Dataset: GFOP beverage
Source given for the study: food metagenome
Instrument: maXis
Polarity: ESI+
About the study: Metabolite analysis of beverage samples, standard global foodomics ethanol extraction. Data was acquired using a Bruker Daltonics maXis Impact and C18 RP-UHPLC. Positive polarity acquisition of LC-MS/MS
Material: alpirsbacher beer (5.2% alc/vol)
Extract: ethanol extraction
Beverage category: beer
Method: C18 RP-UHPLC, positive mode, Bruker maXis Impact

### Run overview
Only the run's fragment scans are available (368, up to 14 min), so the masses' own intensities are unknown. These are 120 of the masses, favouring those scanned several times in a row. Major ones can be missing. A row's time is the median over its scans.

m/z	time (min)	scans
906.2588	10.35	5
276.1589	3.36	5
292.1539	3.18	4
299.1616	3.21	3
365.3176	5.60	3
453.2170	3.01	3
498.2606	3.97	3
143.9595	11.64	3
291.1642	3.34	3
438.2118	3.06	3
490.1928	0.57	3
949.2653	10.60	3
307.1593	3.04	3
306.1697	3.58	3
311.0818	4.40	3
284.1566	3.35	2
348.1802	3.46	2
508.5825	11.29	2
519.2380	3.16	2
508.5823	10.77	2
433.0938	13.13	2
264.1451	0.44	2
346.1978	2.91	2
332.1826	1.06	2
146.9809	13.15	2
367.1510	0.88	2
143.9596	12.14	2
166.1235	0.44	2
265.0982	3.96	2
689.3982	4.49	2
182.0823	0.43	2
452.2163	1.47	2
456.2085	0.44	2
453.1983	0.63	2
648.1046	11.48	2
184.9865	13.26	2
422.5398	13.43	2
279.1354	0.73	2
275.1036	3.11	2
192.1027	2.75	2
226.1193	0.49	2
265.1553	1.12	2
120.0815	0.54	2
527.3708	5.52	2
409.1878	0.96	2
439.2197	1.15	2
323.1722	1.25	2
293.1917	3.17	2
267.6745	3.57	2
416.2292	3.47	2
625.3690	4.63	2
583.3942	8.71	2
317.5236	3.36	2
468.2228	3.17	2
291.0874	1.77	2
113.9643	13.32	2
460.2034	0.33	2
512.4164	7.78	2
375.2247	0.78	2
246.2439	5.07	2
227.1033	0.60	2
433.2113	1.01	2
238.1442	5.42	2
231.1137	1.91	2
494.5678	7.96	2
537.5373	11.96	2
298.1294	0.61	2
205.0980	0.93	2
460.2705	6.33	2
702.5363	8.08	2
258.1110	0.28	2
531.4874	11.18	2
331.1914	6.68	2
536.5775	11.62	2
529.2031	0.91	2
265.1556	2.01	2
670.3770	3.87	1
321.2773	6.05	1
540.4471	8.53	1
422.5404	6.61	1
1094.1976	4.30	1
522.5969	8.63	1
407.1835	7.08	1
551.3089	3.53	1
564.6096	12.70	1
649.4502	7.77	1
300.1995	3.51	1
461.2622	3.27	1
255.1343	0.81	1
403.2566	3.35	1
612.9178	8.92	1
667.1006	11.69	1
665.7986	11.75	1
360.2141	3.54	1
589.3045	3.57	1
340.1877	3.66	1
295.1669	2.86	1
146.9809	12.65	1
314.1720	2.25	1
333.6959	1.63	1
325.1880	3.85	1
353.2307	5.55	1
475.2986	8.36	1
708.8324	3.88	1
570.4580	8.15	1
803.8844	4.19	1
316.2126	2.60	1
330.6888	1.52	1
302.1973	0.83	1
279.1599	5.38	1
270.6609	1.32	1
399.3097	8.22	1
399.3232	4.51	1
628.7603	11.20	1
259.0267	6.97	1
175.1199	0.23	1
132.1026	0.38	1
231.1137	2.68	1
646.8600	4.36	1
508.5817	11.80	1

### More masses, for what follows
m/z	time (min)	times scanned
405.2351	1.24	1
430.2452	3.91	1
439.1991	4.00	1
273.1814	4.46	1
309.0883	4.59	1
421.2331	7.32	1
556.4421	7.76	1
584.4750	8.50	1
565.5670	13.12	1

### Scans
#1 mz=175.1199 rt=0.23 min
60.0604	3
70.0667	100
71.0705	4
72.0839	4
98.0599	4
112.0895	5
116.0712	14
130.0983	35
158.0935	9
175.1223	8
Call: Likely Arginine, NC(N)=NCCCC(N)C(=O)O (C6H14N4O2, [M+H]+). Much of the strong signal is not assigned to this ion.

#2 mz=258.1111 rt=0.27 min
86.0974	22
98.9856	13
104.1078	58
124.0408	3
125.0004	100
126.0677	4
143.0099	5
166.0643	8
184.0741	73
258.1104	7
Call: C8H20NO6P, seen as [M+H]+. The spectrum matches Glycero-3-phosphocholine, P(=O)([O-])(OCC[N+](C)(C)C)OCC(O)CO (MSI level 2). Class: Glycerophospholipids.
Fragment ions:
- 86.0974 C5H12N+
- 98.9856 H4O4P+
- 104.1078 C5H14NO+ choline
- 125.0004 C2H6O4P+
- 166.0643 C5H13NO3P+ loss of C3H8O3
- 184.0741 C5H15NO4P+ phosphocholine head group
- 258.1104 precursor

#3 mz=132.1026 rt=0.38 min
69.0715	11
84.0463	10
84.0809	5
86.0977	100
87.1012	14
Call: [M+H]+ of C6H13NO2; a weak lead is Leucine, CC(C)CC(N)C(=O)O or something close to it. Likely class: Carboxylic acids and derivatives.
Fragment ions:
- 84.0809 C5H10N+ loss of CH4O2
- 86.0977 C5H12N+ loss of CH2O2

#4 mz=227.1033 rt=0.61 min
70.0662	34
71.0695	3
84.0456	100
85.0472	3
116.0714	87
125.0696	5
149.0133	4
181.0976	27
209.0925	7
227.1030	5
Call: [M+H]+ of PyroGlu-Pro (C10H14N2O4); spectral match. O=C1CCC(C(=O)N2CCCC2C(=O)O)N1.
Fragment ions:
- 70.0662 C4H8N+ pyrrolinium (proline/pyrrolidine immonium)
- 84.0456 C4H6NO+
- 116.0714 C5H10NO2+
- 181.0976 C9H13N2O2+ loss of CH2O2
- 209.0925 C10H13N2O3+ loss of H2O
- 227.1030 precursor

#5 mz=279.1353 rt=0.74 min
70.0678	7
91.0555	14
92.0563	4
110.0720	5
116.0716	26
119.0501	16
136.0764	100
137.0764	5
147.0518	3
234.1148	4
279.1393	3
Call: C14H18N2O4, seen as [M+H]+. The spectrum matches tyrosyl-proline, NC(Cc1ccc(O)cc1)C(=O)N1CCCC1C(=O)O (MSI level 2). Compound class: Carboxylic acids and derivatives.
Fragment ions:
- 91.0555 C7H7+ benzyl/tropylium
- 116.0716 C5H10NO2+
- 119.0501 C8H7O+
- 136.0764 C8H10NO+ tyrosine immonium
- 234.1148 C13H16NO3+ loss of CH3NO

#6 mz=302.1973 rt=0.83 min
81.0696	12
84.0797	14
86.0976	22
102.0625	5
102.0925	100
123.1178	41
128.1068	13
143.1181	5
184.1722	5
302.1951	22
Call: Tentatively CC1(C)CC(OC(=O)CCC(=O)O)CC(C)(C)N1CCO (C15H27NO5, [M+H]+).
Structure candidates for C15H27NO5 [M+H]+, most likely first:
- 55% CC1(C)CC(OC(=O)CCC(=O)O)CC(C)(C)N1CCO
- 7% CC1(C)CC(O)CC(C)(C)N1CCOC(=O)CCC(=O)O
- 3% CCON1C(C)(C)CC(OC(=O)CCC(=O)O)CC1(C)C
- 35% something else
Fragment ions:
- 81.0696 C6H9+
- 86.0976 C5H12N+
- 102.0925 C5H12NO+
- 123.1178 C9H15+
- 128.1068 C7H14NO+
- 302.1951 precursor

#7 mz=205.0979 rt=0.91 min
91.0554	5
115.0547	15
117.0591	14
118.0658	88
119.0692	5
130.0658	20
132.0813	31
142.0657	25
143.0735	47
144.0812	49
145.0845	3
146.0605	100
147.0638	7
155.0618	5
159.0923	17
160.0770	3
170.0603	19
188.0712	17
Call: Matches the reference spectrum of Tryptophan. Formula C11H12N2O2, ion [M+H]+, structure [nH]1cc(CC(N)C(=O)O)c2ccccc12. Class: Indoles and derivatives.
Fragment ions:
- 91.0554 C7H7+
- 115.0547 C9H7+ loss of C2H6N2O2
- 118.0658 C8H8N+ loss of C3H5NO2
- 130.0658 C9H8N+ indolylmethyl (quinolinium)
- 132.0813 C9H10N+ loss of C2H3NO2
- 142.0657 C10H8N+ loss of CH5NO2
- 143.0735 C10H9N+•
- 144.0812 C10H10N+ loss of CH3NO2
- 146.0605 C9H8NO+ loss of C2H5NO
- 159.0923 C10H11N2+ tryptophan immonium
- 170.0603 C11H8NO+ loss of H2O + NH3
- 188.0712 C11H10NO2+ loss of NH3

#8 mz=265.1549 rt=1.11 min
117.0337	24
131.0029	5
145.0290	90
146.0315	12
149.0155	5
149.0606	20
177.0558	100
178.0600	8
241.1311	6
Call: [M+H]+ of C14H20N2O3. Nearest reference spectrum Feruloylputrescine, COc1cc(C=CC(=O)NCCCCN)ccc1O; the fit is partial, so an isomer is as likely.
Fragment ions:
- 117.0337 C8H5O+
- 145.0290 C9H5O2+
- 149.0606 C9H9O2+
- 177.0558 C10H9O3+ loss of C4H12N2

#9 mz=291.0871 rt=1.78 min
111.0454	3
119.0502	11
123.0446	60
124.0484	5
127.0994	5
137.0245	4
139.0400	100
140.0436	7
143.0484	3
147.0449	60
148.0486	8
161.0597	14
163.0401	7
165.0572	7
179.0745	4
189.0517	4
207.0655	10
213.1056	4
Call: Putatively epicatechin (C15H14O6, [M+H]+): Oc1cc(O)c2c(c1)OC(c1ccc(O)c(O)c1)C(O)C2 Could also be 3`,4,4`,5,7-Pentahydroxyflavan (Oc1cc(O)c2c(c1)OC(c1ccc(O)c(O)c1)CC2O). Compound class: Flavonoids.
Fragment ions:
- 111.0454 C6H7O2+
- 119.0502 C8H7O+
- 123.0446 C7H7O2+
- 137.0245 C7H5O3+
- 139.0400 C7H7O3+
- 147.0449 C9H7O2+
- 161.0597 C10H9O2+
- 163.0401 C9H7O3+
- 207.0655 C11H11O4+ loss of C4H4O2

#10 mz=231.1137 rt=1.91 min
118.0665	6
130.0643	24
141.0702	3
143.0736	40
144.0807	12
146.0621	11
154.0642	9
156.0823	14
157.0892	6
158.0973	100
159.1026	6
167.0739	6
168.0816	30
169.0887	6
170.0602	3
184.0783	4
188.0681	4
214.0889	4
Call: Neutral formula C13H14N2O2 ([M+H]+); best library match Tetrahydroharman-3-carboxylic acid, SMILES O=C(O)C1Cc2c([nH]c3ccccc23)C(C)N1. No standard was run, so an isomer is possible.
Fragment ions:
- 118.0665 C8H8N+
- 143.0736 C10H9N+•
- 144.0807 C10H10N+ loss of C3H5NO2
- 156.0823 C11H10N+ loss of C2H5NO2
- 158.0973 C11H12N+ loss of C2H3NO2
- 168.0816 C12H10N+ loss of CH5NO2

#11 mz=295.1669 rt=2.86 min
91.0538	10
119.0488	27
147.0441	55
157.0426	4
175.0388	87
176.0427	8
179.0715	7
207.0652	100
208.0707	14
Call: Likely Sinapoylputrescine, COc1cc(C=CC(=O)NCCCCN)cc(OC)c1O (C15H22N2O4, [M+H]+).
Structure candidates for C15H22N2O4 [M+H]+, most likely first:
- 77% Sinapoylputrescine, COc1cc(C=CC(=O)NCCCCN)cc(OC)c1O
- 23% something else
Fragment ions:
- 91.0538 C7H7+ benzyl/tropylium
- 119.0488 C8H7O+
- 147.0441 C9H7O2+ coumaroyl acylium
- 179.0715 C10H11O3+
- 207.0652 C11H11O4+ loss of C4H12N2

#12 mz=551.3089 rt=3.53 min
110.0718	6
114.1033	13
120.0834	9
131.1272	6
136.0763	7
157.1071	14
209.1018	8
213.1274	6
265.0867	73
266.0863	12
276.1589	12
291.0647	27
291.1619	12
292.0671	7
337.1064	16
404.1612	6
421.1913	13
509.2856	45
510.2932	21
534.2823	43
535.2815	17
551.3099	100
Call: Tentatively Hordatine A, NC(N)=NCCCCNC(=O)C=Cc1ccc2c(c1)C(C(=O)NCCCCN=C(N)N)C(c1ccc(O)cc1)O2 (C28H38N8O4, [M+H]+). Likely class: 2-arylbenzofuran flavonoids.
Structure candidates for C28H38N8O4 [M+H]+, most likely first:
- 64% Hordatine A, NC(N)=NCCCCNC(=O)C=Cc1ccc2c(c1)C(C(=O)NCCCCN=C(N)N)C(c1ccc(O)cc1)O2
- 4% NNC=NCCCCNC(=O)C=Cc1ccc2c(c1)C(C(=O)NCCCCN=CNN)C(c1ccc(O)cc1)O2
- 32% something else
Fragment ions:
- 110.0718 C5H8N3+
- 114.1033 C5H12N3+
- 136.0763 C8H10NO+
- 265.0867 C17H13O3+
- 266.0863 C19H10N2+•
- 276.1589 C12H18N7O+
- 337.1064 C16H13N6O3+
- 534.2823 C28H36N7O4+ loss of NH3
- 535.2815 C27H35N8O4+ loss of CH4
- 551.3099 precursor

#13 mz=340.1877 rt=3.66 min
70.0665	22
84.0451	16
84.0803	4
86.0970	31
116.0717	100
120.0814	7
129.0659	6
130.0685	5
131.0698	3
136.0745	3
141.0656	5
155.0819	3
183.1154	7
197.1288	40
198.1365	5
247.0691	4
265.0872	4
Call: [M+H]+ of C16H25N3O5; a weak lead is CCC(C)C(NC(=O)C1CCC(=O)N1)C(=O)N1CCCC1C(=O)O or something close to it.
Fragment ions:
- 70.0665 C4H8N+
- 84.0451 C4H6NO+
- 86.0970 C5H12N+
- 116.0717 C5H10NO2+
- 120.0814 C8H10N+
- 129.0659 C5H9N2O2+
- 141.0656 C6H9N2O2+
- 197.1288 C10H17N2O2+

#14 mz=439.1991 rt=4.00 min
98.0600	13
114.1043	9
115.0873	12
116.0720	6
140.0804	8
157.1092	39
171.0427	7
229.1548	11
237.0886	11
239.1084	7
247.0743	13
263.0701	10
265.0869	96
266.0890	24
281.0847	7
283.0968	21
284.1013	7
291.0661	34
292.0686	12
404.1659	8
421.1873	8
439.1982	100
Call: [M+H]+ of C23H26N4O5; a weak lead is NC(N)=NCCCCNC(=O)C1c2cc(C=CC(=O)O)ccc2OC1c1ccc(O)cc1 or something close to it.
Structure candidates for C23H26N4O5 [M+H]+, most likely first:
- 38% NC(N)=NCCCCNC(=O)C1c2cc(C=CC(=O)O)ccc2OC1c1ccc(O)cc1
- 7% NC(N)=NCCCCNC(=O)C=Cc1ccc2c(c1)C(C(=O)O)C(c1ccc(O)cc1)O2
- 3% N=C(N)NCCCCNC(=O)C1C(=Cc2ccc(O)cc2)C(=O)OC1c1ccc(O)cc1 (in silico)
- 52% something else
Fragment ions:
- 98.0600 C5H8NO+
- 115.0873 C5H11N2O+
- 116.0720 C5H10NO2+
- 157.1092 C6H13N4O+
- 229.1548 C11H21N2O3+
- 237.0886 C11H13N2O4+
- 239.1084 C16H15O2+
- 247.0743 C15H9N3O+•
- 263.0701 C15H9N3O2+•
- 265.0869 C17H13O3+
- 291.0661 C18H11O4+
- 421.1873 C23H25N4O4+ loss of H2O
- 439.1982 precursor

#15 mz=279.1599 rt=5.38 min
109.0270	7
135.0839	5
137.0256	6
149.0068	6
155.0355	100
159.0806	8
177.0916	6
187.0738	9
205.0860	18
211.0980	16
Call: Tentatively CC(C)=CCC1=C(O)C(O)(CC=C(C)C)C(=O)CC1=O (C16H22O4, [M+H]+).
Structure candidates for C16H22O4 [M+H]+, most likely first:
- 52% CC(C)=CCC1=C(O)C(O)(CC=C(C)C)C(=O)CC1=O
- 48% something else
Fragment ions:
- 155.0355 C7H7O4+
- 159.0806 C11H11O+
- 177.0916 C11H13O2+
- 205.0860 C12H13O3+ loss of C4H10O
- 211.0980 C11H15O4+ loss of C5H8

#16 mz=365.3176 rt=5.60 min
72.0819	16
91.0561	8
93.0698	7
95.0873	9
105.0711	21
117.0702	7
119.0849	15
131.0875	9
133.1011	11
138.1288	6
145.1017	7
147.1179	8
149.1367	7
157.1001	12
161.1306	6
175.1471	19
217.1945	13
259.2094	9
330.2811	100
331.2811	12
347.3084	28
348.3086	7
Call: Tentatively the lipid FA 18:3;O amide of putrescine (C22H40N2O2, [M+H]+).
Fragment ions:
- 72.0819 C4H10N+
- 93.0698 C7H9+
- 105.0711 C8H9+
- 117.0702 C9H9+
- 133.1011 C10H13+
- 138.1288 C9H16N+
- 145.1017 C11H13+
- 147.1179 C11H15+
- 330.2811 C22H36NO+ loss of H2O + NH3
- 347.3084 C22H39N2O+ loss of H2O

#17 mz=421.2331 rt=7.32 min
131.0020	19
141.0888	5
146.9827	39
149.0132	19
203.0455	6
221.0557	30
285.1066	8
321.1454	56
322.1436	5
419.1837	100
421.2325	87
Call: Tri(butoxyethyl)phosphate, CCCCOCCOP(=O)(OCCOCCCC)OCCOCCCC; C18H39O7P, [M+Na]+. No standard was run.
Structure candidates for C18H39O7P [M+Na]+, most likely first:
- 90% Tri(butoxyethyl)phosphate, CCCCOCCOP(=O)(OCCOCCCC)OCCOCCCC
- 10% something else
Fragment ions:
- 141.0888 C6H14NaO2+
- 146.9827 C2H5NaO4P+
- 203.0455 C6H13NaO4P+
- 221.0557 C6H15NaO5P+
- 321.1454 C12H27NaO6P+
- 421.2325 precursor

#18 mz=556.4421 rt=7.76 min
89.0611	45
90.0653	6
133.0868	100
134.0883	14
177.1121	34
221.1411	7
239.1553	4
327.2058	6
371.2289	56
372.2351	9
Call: [M+NH4]+ of C28H58O9; probably Octaethylene glycol monododecyl ether, CCCCCCCCCCCCOCCOCCOCCOCCOCCOCCOCCOCCO or a near isomer.
Fragment ions:
- 89.0611 C4H9O2+
- 133.0868 C6H13O3+
- 177.1121 C8H17O4+
- 371.2289 C16H35O9+

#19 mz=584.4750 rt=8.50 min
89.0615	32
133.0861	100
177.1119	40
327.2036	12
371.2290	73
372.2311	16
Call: [M+NH4]+ of C30H62O9; a weak lead is CCCCCCCCCCCCCCOCCOCCOCCOCCOCCOCCOCCOCCO or something close to it. Likely class: Organooxygen compounds.
Fragment ions:
- 133.0861 C6H13O3+
- 327.2036 C14H31O8+
- 371.2290 C16H35O9+

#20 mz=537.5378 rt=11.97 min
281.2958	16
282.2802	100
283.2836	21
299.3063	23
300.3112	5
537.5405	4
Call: [M+H]+ of C34H68N2O2; a weak lead is N-[2-(hexadecanoylamino)ethyl]hexadecanamide, CCCCCCCCCCCCCCCC(=O)NCCNC(=O)CCCCCCCCCCCCCCC or something close to it.
Fragment ions:
- 281.2958 C18H37N2+
- 282.2802 C18H36NO+
- 299.3063 C18H39N2O+
- 537.5405 precursor

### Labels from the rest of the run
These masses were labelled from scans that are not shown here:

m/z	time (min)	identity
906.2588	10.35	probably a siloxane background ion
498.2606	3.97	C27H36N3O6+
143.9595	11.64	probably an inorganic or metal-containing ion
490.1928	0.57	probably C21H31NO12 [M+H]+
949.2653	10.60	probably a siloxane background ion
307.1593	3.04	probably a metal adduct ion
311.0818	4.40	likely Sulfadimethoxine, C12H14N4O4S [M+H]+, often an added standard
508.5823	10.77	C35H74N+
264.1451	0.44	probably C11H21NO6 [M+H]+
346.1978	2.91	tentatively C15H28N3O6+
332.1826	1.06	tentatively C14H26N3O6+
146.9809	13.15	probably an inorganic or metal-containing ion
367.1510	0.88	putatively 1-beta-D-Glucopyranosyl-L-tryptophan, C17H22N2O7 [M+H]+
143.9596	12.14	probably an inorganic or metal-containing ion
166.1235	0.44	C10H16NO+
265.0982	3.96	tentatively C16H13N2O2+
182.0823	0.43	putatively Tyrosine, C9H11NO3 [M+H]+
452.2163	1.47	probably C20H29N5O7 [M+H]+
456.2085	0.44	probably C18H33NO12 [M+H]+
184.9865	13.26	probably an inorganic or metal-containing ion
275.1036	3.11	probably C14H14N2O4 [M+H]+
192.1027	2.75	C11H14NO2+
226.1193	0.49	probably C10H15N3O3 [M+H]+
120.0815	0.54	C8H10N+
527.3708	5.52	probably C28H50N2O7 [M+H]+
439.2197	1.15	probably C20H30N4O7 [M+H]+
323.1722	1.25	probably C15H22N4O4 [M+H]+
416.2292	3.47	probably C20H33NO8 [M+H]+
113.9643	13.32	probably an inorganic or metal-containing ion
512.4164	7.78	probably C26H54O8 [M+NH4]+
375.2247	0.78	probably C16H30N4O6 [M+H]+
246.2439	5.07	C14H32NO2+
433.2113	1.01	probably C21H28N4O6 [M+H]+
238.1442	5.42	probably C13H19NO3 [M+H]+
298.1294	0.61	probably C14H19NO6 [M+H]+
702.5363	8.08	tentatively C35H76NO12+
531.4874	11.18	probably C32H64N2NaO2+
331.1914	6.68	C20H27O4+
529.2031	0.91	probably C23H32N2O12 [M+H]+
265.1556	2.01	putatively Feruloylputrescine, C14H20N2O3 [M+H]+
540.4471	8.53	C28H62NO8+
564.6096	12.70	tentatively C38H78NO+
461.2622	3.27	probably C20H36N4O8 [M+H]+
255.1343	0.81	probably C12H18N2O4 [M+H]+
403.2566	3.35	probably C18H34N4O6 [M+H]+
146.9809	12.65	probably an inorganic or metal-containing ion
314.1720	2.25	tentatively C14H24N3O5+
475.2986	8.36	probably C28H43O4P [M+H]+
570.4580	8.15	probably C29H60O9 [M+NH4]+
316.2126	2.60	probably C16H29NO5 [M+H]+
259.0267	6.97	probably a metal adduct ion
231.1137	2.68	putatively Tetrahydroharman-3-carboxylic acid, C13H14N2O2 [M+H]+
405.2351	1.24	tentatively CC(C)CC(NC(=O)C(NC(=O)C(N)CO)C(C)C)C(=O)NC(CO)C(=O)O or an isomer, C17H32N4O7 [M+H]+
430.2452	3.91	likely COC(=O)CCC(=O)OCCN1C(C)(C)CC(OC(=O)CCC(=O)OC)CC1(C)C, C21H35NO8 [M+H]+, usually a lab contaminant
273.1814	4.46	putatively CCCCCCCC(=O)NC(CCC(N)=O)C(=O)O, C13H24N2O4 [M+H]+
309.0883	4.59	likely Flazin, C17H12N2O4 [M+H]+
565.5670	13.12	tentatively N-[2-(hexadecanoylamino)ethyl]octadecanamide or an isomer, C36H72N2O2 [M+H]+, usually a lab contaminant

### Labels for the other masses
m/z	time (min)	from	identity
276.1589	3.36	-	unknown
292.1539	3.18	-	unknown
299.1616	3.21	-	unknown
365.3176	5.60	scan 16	tentatively FA 18:3;O amide of putrescine, C22H40N2O2 [M+H]+
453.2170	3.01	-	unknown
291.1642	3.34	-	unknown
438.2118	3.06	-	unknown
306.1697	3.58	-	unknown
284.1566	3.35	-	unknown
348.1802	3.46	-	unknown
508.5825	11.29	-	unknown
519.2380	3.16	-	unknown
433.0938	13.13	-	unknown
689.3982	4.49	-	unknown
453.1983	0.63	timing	probably [2M+H]+ of the molecule that gives 227.1033 (putatively PyroGlu-Pro)
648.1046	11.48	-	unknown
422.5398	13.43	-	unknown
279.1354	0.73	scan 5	putatively tyrosyl-proline, C14H18N2O4 [M+H]+
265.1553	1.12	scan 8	tentatively Feruloylputrescine or an isomer, C14H20N2O3 [M+H]+
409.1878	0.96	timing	probably [2M+H]+ of the molecule that gives 205.0980 (putatively Tryptophan)
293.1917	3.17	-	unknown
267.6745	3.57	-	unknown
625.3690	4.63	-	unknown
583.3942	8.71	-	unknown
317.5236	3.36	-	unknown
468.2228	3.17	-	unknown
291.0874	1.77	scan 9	putatively epicatechin or an isomer, C15H14O6 [M+H]+
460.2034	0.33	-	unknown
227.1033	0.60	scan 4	putatively PyroGlu-Pro, C10H14N2O4 [M+H]+
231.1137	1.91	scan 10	putatively Tetrahydroharman-3-carboxylic acid, C13H14N2O2 [M+H]+
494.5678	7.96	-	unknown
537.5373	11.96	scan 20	tentatively N-[2-(hexadecanoylamino)ethyl]hexadecanamide or an isomer, C34H68N2O2 [M+H]+, usually a lab contaminant
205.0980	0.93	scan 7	putatively Tryptophan, C11H12N2O2 [M+H]+
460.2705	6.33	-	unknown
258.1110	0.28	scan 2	putatively Glycero-3-phosphocholine, C8H20NO6P [M+H]+
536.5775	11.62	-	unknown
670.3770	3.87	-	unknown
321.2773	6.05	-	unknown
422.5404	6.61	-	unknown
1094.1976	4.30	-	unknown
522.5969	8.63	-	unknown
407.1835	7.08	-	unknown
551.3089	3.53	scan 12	tentatively Hordatine A, C28H38N8O4 [M+H]+
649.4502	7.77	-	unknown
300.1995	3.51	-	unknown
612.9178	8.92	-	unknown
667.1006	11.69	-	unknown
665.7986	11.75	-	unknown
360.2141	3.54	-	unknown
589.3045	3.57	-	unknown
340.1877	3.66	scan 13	tentatively CCC(C)C(NC(=O)C1CCC(=O)N1)C(=O)N1CCCC1C(=O)O or an isomer, C16H25N3O5 [M+H]+
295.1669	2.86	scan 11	likely Sinapoylputrescine, C15H22N2O4 [M+H]+
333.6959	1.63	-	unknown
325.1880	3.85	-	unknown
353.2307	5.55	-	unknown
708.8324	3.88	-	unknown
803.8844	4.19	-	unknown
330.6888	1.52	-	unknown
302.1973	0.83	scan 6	tentatively CC1(C)CC(OC(=O)CCC(=O)O)CC(C)(C)N1CCO, C15H27NO5 [M+H]+, usually a lab contaminant
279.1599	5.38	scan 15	tentatively CC(C)=CCC1=C(O)C(O)(CC=C(C)C)C(=O)CC1=O, C16H22O4 [M+H]+
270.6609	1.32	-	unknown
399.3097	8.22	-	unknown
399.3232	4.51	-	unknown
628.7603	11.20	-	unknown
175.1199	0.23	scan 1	likely Arginine, C6H14N4O2 [M+H]+ (the spectrum may be mixed)
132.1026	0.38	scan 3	tentatively Leucine or an isomer, C6H13NO2 [M+H]+
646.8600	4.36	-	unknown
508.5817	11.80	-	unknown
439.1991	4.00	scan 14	tentatively NC(N)=NCCCCNC(=O)C1c2cc(C=CC(=O)O)ccc2OC1c1ccc(O)cc1 or an isomer, C23H26N4O5 [M+H]+
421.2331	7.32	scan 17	Tri(butoxyethyl)phosphate, C18H39O7P [M+Na]+, usually a lab contaminant
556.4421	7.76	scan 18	likely Octaethylene glycol monododecyl ether or an isomer, C28H58O9 [M+NH4]+, usually a lab contaminant
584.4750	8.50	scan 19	tentatively CCCCCCCCCCCCCCOCCOCCOCCOCCOCCOCCOCCOCCO or an isomer, C30H62O9 [M+NH4]+, usually a lab contaminant

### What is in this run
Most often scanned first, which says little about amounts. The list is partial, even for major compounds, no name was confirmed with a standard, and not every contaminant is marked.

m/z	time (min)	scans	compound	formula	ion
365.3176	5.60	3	tentatively FA 18:3;O amide of putrescine	C22H40N2O2	[M+H]+
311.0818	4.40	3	likely Sulfadimethoxine, often an added standard	C12H14N4O4S	[M+H]+
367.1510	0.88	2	putatively 1-beta-D-Glucopyranosyl-L-tryptophan	C17H22N2O7	[M+H]+
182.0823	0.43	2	putatively Tyrosine	C9H11NO3	[M+H]+
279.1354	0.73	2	putatively tyrosyl-proline	C14H18N2O4	[M+H]+
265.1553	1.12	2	tentatively Feruloylputrescine or an isomer	C14H20N2O3	[M+H]+
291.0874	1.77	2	putatively epicatechin or an isomer	C15H14O6	[M+H]+
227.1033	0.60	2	putatively PyroGlu-Pro	C10H14N2O4	[M+H]+
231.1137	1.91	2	putatively Tetrahydroharman-3-carboxylic acid	C13H14N2O2	[M+H]+
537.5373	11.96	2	tentatively N-[2-(hexadecanoylamino)ethyl]hexadecanamide or an isomer, usually a lab contaminant	C34H68N2O2	[M+H]+
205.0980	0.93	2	putatively Tryptophan	C11H12N2O2	[M+H]+
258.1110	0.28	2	putatively Glycero-3-phosphocholine	C8H20NO6P	[M+H]+
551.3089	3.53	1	tentatively Hordatine A	C28H38N8O4	[M+H]+
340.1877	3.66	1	tentatively CCC(C)C(NC(=O)C1CCC(=O)N1)C(=O)N1CCCC1C(=O)O or an isomer	C16H25N3O5	[M+H]+
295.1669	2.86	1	likely Sinapoylputrescine	C15H22N2O4	[M+H]+
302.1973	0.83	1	tentatively CC1(C)CC(OC(=O)CCC(=O)O)CC(C)(C)N1CCO, usually a lab contaminant	C15H27NO5	[M+H]+
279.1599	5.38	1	tentatively CC(C)=CCC1=C(O)C(O)(CC=C(C)C)C(=O)CC1=O	C16H22O4	[M+H]+
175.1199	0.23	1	likely Arginine (the spectrum may be mixed)	C6H14N4O2	[M+H]+
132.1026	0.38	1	tentatively Leucine or an isomer	C6H13NO2	[M+H]+
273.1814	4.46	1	putatively CCCCCCCC(=O)NC(CCC(N)=O)C(=O)O	C13H24N2O4	[M+H]+
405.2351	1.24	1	tentatively CC(C)CC(NC(=O)C(NC(=O)C(N)CO)C(C)C)C(=O)NC(CO)C(=O)O or an isomer	C17H32N4O7	[M+H]+
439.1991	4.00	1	tentatively NC(N)=NCCCCNC(=O)C1c2cc(C=CC(=O)O)ccc2OC1c1ccc(O)cc1 or an isomer	C23H26N4O5	[M+H]+
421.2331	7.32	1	Tri(butoxyethyl)phosphate, usually a lab contaminant	C18H39O7P	[M+Na]+
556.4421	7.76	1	likely Octaethylene glycol monododecyl ether or an isomer, usually a lab contaminant	C28H58O9	[M+NH4]+
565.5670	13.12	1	tentatively N-[2-(hexadecanoylamino)ethyl]octadecanamide or an isomer, usually a lab contaminant	C36H72N2O2	[M+H]+
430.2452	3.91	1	likely COC(=O)CCC(=O)OCCN1C(C)(C)CC(OC(=O)CCC(=O)OC)CC1(C)C, usually a lab contaminant	C21H35NO8	[M+H]+
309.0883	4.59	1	likely Flazin	C17H12N2O4	[M+H]+
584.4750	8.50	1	tentatively CCCCCCCCCCCCCCOCCOCCOCCOCCOCCOCCOCCOCCO or an isomer, usually a lab contaminant	C30H62O9	[M+NH4]+